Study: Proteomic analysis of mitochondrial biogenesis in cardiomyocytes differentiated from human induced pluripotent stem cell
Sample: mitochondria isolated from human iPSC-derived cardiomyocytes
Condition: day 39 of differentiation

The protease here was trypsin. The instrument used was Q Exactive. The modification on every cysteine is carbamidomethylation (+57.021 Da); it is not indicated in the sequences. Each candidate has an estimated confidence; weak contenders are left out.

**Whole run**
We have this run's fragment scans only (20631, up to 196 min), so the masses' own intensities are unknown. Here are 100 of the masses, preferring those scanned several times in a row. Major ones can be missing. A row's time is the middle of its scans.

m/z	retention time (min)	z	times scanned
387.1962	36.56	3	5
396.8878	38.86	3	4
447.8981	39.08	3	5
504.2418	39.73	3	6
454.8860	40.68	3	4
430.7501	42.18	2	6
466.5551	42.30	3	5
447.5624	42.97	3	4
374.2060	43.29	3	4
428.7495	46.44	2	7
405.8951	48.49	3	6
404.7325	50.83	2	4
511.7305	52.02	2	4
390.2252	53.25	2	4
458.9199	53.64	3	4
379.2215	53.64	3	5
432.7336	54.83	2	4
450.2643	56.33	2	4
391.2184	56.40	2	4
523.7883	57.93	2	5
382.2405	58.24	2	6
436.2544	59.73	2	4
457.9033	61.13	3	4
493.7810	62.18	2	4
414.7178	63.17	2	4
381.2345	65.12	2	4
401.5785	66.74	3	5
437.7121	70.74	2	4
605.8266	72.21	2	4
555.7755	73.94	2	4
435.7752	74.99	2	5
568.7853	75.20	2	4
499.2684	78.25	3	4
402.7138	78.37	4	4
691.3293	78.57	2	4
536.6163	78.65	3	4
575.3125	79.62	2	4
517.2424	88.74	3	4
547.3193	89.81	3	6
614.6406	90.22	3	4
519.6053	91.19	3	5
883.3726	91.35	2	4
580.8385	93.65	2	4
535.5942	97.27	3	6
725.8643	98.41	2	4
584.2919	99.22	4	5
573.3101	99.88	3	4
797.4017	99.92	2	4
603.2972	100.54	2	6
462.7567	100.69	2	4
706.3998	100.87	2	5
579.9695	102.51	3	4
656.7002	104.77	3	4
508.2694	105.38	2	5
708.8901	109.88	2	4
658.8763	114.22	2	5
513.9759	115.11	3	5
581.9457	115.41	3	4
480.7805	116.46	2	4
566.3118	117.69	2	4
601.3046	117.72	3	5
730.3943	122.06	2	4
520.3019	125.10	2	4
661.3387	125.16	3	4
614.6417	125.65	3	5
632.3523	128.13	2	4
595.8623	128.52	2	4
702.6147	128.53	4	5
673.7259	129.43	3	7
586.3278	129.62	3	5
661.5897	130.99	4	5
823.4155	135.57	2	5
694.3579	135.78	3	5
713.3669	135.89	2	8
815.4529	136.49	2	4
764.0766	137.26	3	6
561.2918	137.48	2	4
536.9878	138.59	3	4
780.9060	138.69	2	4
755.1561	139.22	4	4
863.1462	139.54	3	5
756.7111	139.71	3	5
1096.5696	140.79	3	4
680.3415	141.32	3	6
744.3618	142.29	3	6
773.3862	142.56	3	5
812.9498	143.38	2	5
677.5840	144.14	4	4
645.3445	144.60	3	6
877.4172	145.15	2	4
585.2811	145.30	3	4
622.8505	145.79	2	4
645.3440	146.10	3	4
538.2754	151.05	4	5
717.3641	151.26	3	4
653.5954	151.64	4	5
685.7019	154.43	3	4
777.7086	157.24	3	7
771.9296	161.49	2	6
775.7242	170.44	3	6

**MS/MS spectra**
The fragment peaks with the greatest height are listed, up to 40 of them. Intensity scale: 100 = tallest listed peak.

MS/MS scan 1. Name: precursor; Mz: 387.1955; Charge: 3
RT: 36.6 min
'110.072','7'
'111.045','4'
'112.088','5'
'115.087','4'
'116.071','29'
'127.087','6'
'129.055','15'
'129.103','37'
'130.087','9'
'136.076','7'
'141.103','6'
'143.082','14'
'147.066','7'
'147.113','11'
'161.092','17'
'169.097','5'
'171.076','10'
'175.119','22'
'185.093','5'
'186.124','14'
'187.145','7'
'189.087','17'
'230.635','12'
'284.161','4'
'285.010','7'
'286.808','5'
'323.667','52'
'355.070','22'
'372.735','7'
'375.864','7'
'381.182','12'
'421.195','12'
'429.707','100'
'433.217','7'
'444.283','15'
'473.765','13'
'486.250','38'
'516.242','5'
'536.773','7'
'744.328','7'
Ion assignments:
175.119	y1
230.635	y3 2+
323.667	y5 2+
381.182	y6 2+
429.707	y7 2+
286.808	y7 3+
486.250	y8 2+
536.773	y9 2+
189.087	b2
744.328	y6-NH3
421.195	y7-NH3 2+
171.076	b2-H2O
284.161	b3-H2O
161.092	a2
112.088	imm(R-NH3)
Likeliest peptide: STLPDADRER
Estimated confidence: firm, 99%
From: Alpha-actinin-4 (ACTN4, O43707)

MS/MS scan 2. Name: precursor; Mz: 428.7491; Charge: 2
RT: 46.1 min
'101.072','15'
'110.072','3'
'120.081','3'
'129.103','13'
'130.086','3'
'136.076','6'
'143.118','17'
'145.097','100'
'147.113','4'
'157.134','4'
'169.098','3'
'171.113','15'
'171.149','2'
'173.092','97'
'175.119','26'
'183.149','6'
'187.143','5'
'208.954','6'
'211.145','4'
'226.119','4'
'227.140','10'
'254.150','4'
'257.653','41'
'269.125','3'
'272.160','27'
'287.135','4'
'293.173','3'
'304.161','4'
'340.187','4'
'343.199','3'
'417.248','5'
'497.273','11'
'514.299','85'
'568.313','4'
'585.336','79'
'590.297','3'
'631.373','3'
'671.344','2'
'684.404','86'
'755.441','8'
Ion assignments:
175.119	y1
304.161	y2
417.248	y3
514.299	y4
257.653	y4 2+
585.336	y5
293.173	y5 2+
684.404	y6
755.441	y7
173.092	b2
272.160	b3
343.199	b4
287.135	y2-NH3
497.273	y4-NH3
568.313	y5-NH3
254.150	b3-H2O
145.097	a2
143.118	int AV-CO
169.098	int AP
171.113	int AV
183.149	int PI-CO
211.145	int PI
340.187	int PIE
Likeliest peptide: TAVAPIER
Estimated confidence: firm, 99%
From: ADP/ATP translocase 1 (SLC25A4, P12235) (or a close relative)

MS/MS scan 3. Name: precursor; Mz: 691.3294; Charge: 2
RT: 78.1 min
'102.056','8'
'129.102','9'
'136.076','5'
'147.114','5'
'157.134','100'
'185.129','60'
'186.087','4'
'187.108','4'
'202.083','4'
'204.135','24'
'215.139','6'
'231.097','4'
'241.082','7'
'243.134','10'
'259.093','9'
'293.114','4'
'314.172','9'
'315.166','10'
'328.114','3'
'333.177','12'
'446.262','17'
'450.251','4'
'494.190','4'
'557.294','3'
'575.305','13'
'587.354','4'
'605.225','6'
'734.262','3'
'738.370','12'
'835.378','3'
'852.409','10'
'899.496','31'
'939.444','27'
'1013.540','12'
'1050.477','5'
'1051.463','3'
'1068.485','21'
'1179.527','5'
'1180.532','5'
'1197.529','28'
Ion assignments:
147.114	y1
204.135	y2
333.177	y3
446.262	y4
575.305	y5
738.370	y6
852.409	y7
939.444	y8
1068.485	y9
1197.529	y10
185.129	b2
314.172	b3
129.102	y1-H2O
187.108	y2-NH3
315.166	y3-H2O
557.294	y5-H2O
835.378	y7-NH3
1050.477	y9-H2O
1051.463	y9-NH3
1179.527	y10-H2O
157.134	a2
202.083	int SN
215.139	int LE-CO
231.097	int EE-CO
241.082	int EE-H2O
243.134	int LE
259.093	int EE
293.114	int YE
494.190	int ESNY
102.056	imm(E)
136.076	imm(Y)
1180.532	y10-H2O iso1
Likeliest peptide: ALEESNYELEGK
Estimated confidence: firm, 99%
From: Keratin, type I cytoskeletal 10 (KRT10, P13645) (or a close relative), a common contaminant

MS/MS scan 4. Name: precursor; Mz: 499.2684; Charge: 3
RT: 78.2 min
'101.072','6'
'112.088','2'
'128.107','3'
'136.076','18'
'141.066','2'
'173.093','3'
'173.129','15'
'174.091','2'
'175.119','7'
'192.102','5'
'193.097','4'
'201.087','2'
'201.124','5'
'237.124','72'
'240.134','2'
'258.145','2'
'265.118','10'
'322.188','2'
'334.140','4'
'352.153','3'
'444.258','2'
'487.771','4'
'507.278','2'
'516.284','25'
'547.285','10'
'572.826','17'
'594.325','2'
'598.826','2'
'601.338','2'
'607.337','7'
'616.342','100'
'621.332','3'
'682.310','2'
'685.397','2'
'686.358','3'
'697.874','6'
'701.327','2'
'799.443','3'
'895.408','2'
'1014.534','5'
Ion assignments:
175.119	y1
547.285	y5
444.258	y8 2+
487.771	y9 2+
516.284	y10 2+
572.826	y11 2+
616.342	y12 2+
697.874	y13 2+
265.118	b2
352.153	b3
686.358	y6-NH3
799.443	y7-NH3
1014.534	y10-NH3
507.278	y10-H2O 2+
607.337	y12-H2O 2+
334.140	b3-H2O
237.124	a2
173.129	int SL-CO
201.124	int SL
240.134	int SLG-H2O
258.145	int SLG
112.088	imm(R-NH3)
136.076	imm(Y)
Likeliest peptide: TYSLGSALRPSTSR
Estimated confidence: firm, 99%
From: Vimentin (VIM, P08670)

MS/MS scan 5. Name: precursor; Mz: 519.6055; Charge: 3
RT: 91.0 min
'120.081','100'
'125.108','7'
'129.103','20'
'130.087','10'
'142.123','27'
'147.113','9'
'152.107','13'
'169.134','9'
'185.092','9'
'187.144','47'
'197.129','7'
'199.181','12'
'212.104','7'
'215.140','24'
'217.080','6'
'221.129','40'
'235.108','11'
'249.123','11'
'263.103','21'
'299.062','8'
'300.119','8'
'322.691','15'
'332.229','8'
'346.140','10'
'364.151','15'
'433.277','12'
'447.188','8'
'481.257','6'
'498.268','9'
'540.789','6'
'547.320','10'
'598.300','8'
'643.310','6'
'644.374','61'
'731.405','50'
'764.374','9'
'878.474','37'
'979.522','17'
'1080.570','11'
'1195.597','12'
Ion assignments:
147.113	y1
332.229	y3
433.277	y4
547.320	y5
644.374	y6
322.691	y6 2+
731.405	y7
878.474	y8
979.522	y9
1080.570	y10
540.789	y10 2+
1195.597	y11
598.300	y11 2+
215.140	b2
129.103	y1-H2O
130.087	y1-NH3
481.257	y9-H2O 2+
197.129	b2-H2O
187.144	a2
185.092	int SP
212.104	int PN
221.129	int TF-CO
235.108	int FS
249.123	int TF
263.103	int FD
346.140	int TFD-H2O
364.151	int TFD
498.268	int PNTGK
120.081	imm(F)
Likeliest peptide: LTFDTTFSPNTGKK
Estimated confidence: firm, 99%
From: Non-selective voltage-gated ion channel VDAC2 (VDAC2, P45880)

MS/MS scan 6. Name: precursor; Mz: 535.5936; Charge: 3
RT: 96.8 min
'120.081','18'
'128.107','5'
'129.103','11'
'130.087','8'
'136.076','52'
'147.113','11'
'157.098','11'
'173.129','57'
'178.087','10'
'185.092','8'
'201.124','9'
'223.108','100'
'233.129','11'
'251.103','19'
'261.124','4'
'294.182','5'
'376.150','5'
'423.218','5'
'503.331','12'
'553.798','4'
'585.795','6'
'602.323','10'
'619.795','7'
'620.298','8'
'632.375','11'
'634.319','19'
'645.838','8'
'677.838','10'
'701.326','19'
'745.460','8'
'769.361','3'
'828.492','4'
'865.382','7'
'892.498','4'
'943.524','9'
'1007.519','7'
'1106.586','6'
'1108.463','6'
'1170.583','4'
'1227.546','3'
Ion assignments:
147.113	y1
503.331	y4
632.375	y5
745.460	y6
892.498	y7
1007.519	y8
1170.583	y9
585.795	y9 2+
634.319	y10 2+
423.218	y10 3+
677.838	y11 2+
251.103	b2
129.103	y1-H2O
130.087	y1-NH3
828.492	y7-CH4SO
943.524	y8-CH4SO
1106.586	y9-CH4SO
553.798	y9-CH4SO 2+
602.323	y10-CH4SO 2+
645.838	y11-CH4SO 2+
223.108	a2
157.098	int SP-CO
173.129	int SI-CO
185.092	int SP
201.124	int SI
233.129	int PY-CO
261.124	int PY
376.150	int PYD
136.076	imm(Y)
Likeliest peptide: SYSPYDM[Oxidation]LESIRK
Estimated confidence: firm, 99%
From: Annexin A2 (ANXA2, P07355) (or a close relative)

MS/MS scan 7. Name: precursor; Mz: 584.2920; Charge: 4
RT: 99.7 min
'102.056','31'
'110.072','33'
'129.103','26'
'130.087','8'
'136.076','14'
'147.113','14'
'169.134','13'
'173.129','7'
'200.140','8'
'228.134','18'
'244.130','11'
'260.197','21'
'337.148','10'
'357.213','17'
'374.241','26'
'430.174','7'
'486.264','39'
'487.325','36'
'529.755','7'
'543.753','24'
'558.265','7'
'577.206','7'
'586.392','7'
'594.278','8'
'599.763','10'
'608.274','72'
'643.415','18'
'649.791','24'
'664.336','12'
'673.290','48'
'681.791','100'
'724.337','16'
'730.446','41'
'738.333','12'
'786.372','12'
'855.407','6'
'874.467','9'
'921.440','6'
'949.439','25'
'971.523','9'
Ion assignments:
147.113	y1
260.197	y2
374.241	y3
487.325	y4
586.392	y5
643.415	y6
730.446	y7
558.265	b5
673.290	b6
337.148	b6 2+
786.372	b7
949.439	b8
543.753	b9 2+
608.274	b10 2+
681.791	b11 2+
738.333	b12 2+
129.103	y1-H2O
130.087	y1-NH3
357.213	y3-NH3
599.763	b10-NH3 2+
921.440	a8
200.140	int IN-CO
228.134	int IN
244.130	int SGV
430.174	int YHE
577.206	int YHEM[Oxidation]
102.056	imm(E)
110.072	imm(H)
136.076	imm(Y)
Likeliest peptide: TREGNDLYHEM[Oxidation]IESGVINLK
Estimated confidence: firm, 99%
From: ATP synthase F(1) complex subunit beta, mitochondrial (ATP5F1B, P06576)

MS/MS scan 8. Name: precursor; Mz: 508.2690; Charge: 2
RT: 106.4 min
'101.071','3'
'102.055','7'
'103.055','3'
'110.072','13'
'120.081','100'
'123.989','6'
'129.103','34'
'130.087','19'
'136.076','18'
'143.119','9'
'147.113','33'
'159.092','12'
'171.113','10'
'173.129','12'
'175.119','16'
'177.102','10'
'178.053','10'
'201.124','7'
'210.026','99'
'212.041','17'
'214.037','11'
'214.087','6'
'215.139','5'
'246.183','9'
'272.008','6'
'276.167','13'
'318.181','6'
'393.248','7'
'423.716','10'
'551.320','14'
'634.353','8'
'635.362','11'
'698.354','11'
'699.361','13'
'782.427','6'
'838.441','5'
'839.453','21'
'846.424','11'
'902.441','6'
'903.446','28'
Ion assignments:
147.113	y1
246.183	y2
393.248	y3
551.320	y5
276.167	y5 2+
698.354	y6
902.441	y8
171.113	b2
318.181	b3
129.103	y1-H2O
130.087	y1-NH3
634.353	y6-CH4SO
838.441	y8-CH4SO
143.119	a2
120.081	imm(F)
Likeliest peptide: LGFM[Oxidation]SAFVK
Estimated confidence: firm, 99%
From: Dihydrolipoyllysine-residue succinyltransferase component of 2-oxoglutarate dehydrogenase complex, mitochondrial (DLST, P36957)

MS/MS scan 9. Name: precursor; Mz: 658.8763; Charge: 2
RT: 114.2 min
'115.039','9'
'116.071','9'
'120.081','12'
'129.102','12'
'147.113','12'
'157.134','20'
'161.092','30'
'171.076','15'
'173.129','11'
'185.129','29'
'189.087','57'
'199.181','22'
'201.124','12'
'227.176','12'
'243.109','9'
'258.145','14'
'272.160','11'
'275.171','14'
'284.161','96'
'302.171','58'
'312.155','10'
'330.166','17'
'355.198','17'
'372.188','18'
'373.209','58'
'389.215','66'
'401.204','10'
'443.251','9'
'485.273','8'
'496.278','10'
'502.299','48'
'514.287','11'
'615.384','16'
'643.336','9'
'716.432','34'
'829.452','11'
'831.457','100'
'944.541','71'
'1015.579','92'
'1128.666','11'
Ion assignments:
147.113	y1
275.171	y2
389.215	y3
502.299	y4
615.384	y5
716.432	y6
831.457	y7
944.541	y8
1015.579	y9
1128.666	y10
189.087	b2
302.171	b3
373.209	b4
129.102	y1-H2O
258.145	y2-NH3
372.188	y3-NH3
485.273	y4-NH3
171.076	b2-H2O
284.161	b3-H2O
355.198	b4-H2O
161.092	a2
157.134	int IA-CO
173.129	int SI-CO
185.129	int IA
199.181	int II-CO
201.124	int SI
227.176	int II
243.109	int NQ
272.160	int SIA
312.155	int IDT-H2O
330.166	int IDT
401.204	int AIDT
443.251	int IDTI
Likeliest peptide: TSIAIDTIINQK
Estimated confidence: firm, 99%
From: ATP synthase F(1) complex subunit alpha, mitochondrial (ATP5F1A, P25705)

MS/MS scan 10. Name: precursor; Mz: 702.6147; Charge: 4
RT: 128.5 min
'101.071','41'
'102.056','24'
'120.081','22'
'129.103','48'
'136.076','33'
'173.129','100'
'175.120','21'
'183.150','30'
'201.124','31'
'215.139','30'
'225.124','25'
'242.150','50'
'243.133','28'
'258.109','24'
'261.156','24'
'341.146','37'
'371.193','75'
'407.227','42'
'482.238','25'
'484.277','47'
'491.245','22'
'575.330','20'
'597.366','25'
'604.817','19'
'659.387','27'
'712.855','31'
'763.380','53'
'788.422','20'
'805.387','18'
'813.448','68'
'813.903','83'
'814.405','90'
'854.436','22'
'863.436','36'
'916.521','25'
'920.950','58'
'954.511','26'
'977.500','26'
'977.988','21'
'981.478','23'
Ion assignments:
175.120	y1
659.387	y5
788.422	y6
916.521	y7
604.817	y9 2+
712.855	y11 2+
763.380	y12 2+
813.903	y13 2+
863.436	y14 2+
920.950	y15 2+
977.500	y16 2+
242.150	b2
371.193	b3
484.277	b4
597.366	b5
805.387	y13-NH3 2+
854.436	y14-H2O 2+
225.124	b2-NH3
173.129	int VT-CO
201.124	int VT
215.139	int EI-CO
243.133	int EI
258.109	int QE
101.071	imm(Q)
102.056	imm(E)
136.076	imm(Y)
814.405	y13 2+ iso1
Likeliest peptide: IQEIIEQLDVTTSEYEKEKLNER
Estimated confidence: firm, 99%
From: 60 kDa heat shock protein, mitochondrial (HSPD1, P10809)

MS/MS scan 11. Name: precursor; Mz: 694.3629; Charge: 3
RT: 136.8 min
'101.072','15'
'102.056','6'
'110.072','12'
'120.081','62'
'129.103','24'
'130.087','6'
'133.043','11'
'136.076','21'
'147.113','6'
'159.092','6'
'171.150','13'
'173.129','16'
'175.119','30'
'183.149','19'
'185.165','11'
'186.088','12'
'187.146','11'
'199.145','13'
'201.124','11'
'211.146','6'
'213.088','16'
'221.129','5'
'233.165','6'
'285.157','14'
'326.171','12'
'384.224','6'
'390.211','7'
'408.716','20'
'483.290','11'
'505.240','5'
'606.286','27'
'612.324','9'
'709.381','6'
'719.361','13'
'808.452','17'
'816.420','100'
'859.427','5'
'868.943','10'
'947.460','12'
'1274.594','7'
Ion assignments:
175.119	y1
390.211	y3
505.240	y4
606.286	y5
719.361	y6
816.420	y7
408.716	y7 2+
199.145	b2
384.224	b4
483.290	b5
808.452	b8
171.150	a2
186.088	int GQ
213.088	int PD
285.157	int VGQ
326.171	int PDL
101.072	imm(Q)
133.043	imm(C(cam))
Likeliest peptide: VVGQVPDLPSCLPLTDNTR
Estimated confidence: firm, 99%
From: Protein unc-45 homolog B (UNC45B, Q8IWX7)

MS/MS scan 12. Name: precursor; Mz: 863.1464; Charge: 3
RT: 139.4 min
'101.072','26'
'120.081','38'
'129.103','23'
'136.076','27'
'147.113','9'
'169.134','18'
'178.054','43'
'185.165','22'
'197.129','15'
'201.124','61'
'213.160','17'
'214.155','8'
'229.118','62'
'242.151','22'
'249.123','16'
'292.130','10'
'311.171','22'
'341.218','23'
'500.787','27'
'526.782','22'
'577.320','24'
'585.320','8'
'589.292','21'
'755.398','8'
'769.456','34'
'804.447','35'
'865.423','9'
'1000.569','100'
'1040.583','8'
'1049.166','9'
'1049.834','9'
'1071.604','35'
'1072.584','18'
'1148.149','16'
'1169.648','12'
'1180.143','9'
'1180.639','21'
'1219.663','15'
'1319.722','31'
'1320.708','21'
Ion assignments:
147.113	y1
577.320	y5
804.447	y7
1000.569	y9
500.787	y9 2+
1071.604	y10
1319.722	y12
229.118	b2
769.456	b7
585.320	b11 2+
129.103	y1-H2O
526.782	b10-H2O 2+
201.124	a2
169.134	int PV-CO
197.129	int PV
249.123	int TF
311.171	int PVN
120.081	imm(F)
Likeliest peptide: VETGILRPGM[Oxidation]VVTFAPVNITTEVK
Estimated confidence: good, 90%
From: Elongation factor 1-alpha 2 (EEF1A2, Q05639)

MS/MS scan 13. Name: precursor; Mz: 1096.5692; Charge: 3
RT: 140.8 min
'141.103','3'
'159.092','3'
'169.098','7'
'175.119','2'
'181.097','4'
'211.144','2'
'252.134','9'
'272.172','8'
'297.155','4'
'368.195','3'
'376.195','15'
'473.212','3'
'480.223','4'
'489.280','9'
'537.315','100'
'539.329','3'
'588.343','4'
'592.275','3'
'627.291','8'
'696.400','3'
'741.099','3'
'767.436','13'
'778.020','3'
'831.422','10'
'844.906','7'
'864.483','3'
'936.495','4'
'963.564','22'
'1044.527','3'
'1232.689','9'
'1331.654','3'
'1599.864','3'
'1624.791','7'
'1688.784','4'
Ion assignments:
175.119	y1
272.172	y2
537.315	y5
1331.654	y12
1688.784	y15
844.906	y15 2+
696.400	b8
767.436	b9
864.483	b10
963.564	b11
1232.689	b14
1599.864	b19
141.103	int PA-CO
169.098	int PA
211.144	int PL
297.155	int PAAG
Likeliest peptide: KPAAGLSAAPVPTAPAAGAPLM[Oxidation]DFGNDFVPPAPR
Estimated confidence: good, 90%
From: Reticulon-4 (RTN4, Q9NQC3)

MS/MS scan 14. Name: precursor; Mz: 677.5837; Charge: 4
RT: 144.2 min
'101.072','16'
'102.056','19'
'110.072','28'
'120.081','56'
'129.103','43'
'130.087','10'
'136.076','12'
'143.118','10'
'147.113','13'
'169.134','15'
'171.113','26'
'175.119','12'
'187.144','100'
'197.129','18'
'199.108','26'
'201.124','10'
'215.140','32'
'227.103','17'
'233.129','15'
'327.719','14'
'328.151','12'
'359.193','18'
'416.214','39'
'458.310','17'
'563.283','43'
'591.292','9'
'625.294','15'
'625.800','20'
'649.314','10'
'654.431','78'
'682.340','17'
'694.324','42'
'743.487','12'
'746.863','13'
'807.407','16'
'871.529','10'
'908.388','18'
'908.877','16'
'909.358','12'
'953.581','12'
Ion assignments:
147.113	y1
359.193	y3
416.214	y4
563.283	y5
694.324	y6
807.407	y7
199.108	b2
328.151	b3
129.103	y1-H2O
130.087	y1-NH3
171.113	a2
682.340	int PELNLD
101.072	imm(Q)
102.056	imm(E)
110.072	imm(H)
120.081	imm(F)
136.076	imm(Y)
Likeliest peptide: TPELNLDQFHDKTPYTIMFGPDK
Estimated confidence: good, 90%
From: Calnexin (CANX, P27824)

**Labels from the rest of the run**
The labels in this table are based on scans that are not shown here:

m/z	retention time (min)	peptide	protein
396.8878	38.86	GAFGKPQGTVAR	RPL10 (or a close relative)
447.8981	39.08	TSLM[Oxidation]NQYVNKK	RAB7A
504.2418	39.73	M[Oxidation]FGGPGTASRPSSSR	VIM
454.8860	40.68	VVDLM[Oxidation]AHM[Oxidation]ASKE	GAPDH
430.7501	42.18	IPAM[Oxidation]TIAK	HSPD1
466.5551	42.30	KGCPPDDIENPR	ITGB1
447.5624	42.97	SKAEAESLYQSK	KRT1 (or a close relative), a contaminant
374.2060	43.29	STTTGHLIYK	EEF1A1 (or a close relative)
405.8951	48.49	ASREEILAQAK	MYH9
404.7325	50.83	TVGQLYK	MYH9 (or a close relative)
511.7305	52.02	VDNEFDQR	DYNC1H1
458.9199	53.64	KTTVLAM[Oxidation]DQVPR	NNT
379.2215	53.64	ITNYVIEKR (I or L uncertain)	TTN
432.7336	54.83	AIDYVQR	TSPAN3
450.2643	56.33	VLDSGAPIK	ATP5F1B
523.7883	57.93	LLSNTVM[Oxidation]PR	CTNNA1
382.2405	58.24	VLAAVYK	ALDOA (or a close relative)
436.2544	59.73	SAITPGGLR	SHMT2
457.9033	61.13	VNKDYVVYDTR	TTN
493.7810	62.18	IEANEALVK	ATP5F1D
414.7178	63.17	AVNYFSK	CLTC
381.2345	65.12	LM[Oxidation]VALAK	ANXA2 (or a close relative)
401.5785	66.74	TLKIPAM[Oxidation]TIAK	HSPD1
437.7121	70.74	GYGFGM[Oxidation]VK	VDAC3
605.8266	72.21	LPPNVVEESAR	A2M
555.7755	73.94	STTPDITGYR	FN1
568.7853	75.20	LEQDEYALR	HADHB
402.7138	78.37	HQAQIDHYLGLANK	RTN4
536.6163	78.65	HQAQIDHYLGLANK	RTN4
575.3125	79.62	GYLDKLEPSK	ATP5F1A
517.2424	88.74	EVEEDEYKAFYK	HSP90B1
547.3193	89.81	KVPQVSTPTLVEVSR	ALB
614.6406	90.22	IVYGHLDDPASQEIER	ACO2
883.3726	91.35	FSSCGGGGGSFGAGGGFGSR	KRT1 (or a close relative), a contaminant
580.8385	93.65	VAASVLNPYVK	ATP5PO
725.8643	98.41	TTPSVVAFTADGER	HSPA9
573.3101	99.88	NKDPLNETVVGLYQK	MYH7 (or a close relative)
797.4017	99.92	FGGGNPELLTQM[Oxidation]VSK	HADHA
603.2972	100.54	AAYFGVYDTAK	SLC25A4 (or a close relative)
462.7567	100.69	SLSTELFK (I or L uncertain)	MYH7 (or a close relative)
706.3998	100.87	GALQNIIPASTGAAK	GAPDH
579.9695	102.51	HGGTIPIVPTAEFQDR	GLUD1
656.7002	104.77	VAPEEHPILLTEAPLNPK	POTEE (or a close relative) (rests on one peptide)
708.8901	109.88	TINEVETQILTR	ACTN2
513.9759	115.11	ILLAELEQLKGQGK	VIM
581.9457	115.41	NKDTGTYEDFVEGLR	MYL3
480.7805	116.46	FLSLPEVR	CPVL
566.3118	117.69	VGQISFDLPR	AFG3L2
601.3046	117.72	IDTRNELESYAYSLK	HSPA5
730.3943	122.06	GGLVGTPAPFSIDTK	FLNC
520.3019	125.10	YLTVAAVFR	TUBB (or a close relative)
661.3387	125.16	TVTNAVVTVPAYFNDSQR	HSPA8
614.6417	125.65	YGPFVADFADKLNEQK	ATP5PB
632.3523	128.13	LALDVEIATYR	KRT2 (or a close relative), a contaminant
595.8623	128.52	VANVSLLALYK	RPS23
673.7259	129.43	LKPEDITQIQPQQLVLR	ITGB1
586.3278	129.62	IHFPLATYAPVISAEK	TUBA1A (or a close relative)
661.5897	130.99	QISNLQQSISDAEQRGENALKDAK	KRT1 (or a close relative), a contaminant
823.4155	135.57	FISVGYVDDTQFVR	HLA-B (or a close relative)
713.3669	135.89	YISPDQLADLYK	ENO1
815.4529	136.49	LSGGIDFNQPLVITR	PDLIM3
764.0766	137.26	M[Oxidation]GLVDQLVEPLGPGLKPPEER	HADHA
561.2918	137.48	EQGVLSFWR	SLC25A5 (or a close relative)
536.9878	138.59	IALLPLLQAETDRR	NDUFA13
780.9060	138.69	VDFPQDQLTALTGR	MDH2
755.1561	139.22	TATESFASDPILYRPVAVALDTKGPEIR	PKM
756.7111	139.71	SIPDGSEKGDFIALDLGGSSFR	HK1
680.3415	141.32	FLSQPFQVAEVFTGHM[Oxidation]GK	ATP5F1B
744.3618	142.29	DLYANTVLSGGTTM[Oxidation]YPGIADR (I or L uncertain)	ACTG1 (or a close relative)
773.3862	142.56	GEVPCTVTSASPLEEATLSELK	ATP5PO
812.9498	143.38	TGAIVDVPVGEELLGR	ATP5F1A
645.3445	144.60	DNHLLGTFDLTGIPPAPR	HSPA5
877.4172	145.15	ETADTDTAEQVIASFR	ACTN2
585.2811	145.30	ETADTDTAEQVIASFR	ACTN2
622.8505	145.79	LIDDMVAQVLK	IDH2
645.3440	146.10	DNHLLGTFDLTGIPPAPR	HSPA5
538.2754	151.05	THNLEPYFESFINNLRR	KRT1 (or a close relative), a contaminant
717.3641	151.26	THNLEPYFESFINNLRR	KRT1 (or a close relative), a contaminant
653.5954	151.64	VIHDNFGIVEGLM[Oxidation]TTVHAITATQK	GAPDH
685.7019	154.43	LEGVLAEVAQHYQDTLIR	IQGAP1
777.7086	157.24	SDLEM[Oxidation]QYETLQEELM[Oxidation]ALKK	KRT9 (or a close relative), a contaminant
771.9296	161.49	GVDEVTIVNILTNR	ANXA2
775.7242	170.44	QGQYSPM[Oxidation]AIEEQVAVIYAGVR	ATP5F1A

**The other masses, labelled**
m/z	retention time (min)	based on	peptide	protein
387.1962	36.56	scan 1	STLPDADRER	ACTN4
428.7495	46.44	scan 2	TAVAPIER	SLC25A4 (or a close relative)
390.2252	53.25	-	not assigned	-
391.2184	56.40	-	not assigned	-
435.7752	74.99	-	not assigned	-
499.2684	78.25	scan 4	TYSLGSALRPSTSR	VIM
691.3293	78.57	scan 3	ALEESNYELEGK	KRT10 (or a close relative), a contaminant
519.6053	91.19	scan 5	LTFDTTFSPNTGKK	VDAC2
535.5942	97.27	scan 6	SYSPYDM[Oxidation]LESIRK	ANXA2 (or a close relative)
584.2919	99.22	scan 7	TREGNDLYHEM[Oxidation]IESGVINLK	ATP5F1B
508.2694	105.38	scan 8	LGFM[Oxidation]SAFVK	DLST
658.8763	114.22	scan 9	TSIAIDTIINQK	ATP5F1A
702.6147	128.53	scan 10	IQEIIEQLDVTTSEYEKEKLNER	HSPD1
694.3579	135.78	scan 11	VVGQVPDLPSCLPLTDNTR	UNC45B
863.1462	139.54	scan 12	VETGILRPGM[Oxidation]VVTFAPVNITTEVK	EEF1A2
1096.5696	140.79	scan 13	KPAAGLSAAPVPTAPAAGAPLM[Oxidation]DFGNDFVPPAPR	RTN4
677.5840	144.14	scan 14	TPELNLDQFHDKTPYTIMFGPDK	CANX

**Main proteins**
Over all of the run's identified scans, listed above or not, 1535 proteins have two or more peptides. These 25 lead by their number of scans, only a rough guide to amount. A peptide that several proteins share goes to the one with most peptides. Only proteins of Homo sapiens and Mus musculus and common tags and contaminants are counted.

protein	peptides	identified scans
Titin (TTN, Q8WZ42)	535	621
Myosin-7 (MYH7, P12883)	149	308
Myosin-9 (MYH9, P35579)	137	258
Actin, cytoplasmic 2 (ACTG1, P63261)	29	195
Keratin, type II cytoskeletal 1 (KRT1, P04264), a common contaminant	47	164
Filamin-C (FLNC, Q14315)	108	157
ATP synthase F(1) complex subunit beta, mitochondrial (ATP5F1B, P06576)	28	150
ATP synthase F(1) complex subunit alpha, mitochondrial (ATP5F1A, P25705)	40	142
Cytoplasmic dynein 1 heavy chain 1 (DYNC1H1, Q14204)	105	133
Annexin A6 (ANXA6, P08133)	54	121
Glyceraldehyde-3-phosphate dehydrogenase (GAPDH, P04406)	25	120
Annexin A2 (ANXA2, P07355)	34	119
Keratin, type I cytoskeletal 10 (KRT10, P13645), a common contaminant	42	115
60 kDa heat shock protein, mitochondrial (HSPD1, P10809)	42	107
Keratin, type I cytoskeletal 9 (KRT9, P35527), a common contaminant	35	103
Keratin, type II cytoskeletal 8 (KRT8, P05787)	39	100
Tubulin beta chain (TUBB, P07437)	29	99
Myosin-6 (MYH6, P13533)	48	98
Vimentin (VIM, P08670)	46	96
Sarcoplasmic/endoplasmic reticulum calcium ATPase 2 (ATP2A2, P16615)	44	95
Endoplasmic reticulum chaperone BiP (HSPA5, P11021)	41	95
Trifunctional enzyme subunit alpha, mitochondrial (HADHA, P40939)	41	94
ADP/ATP translocase 1 (SLC25A4, P12235)	28	92
Fibronectin (FN1, P02751)	64	91
Hexokinase-1 (HK1, P19367)	50	91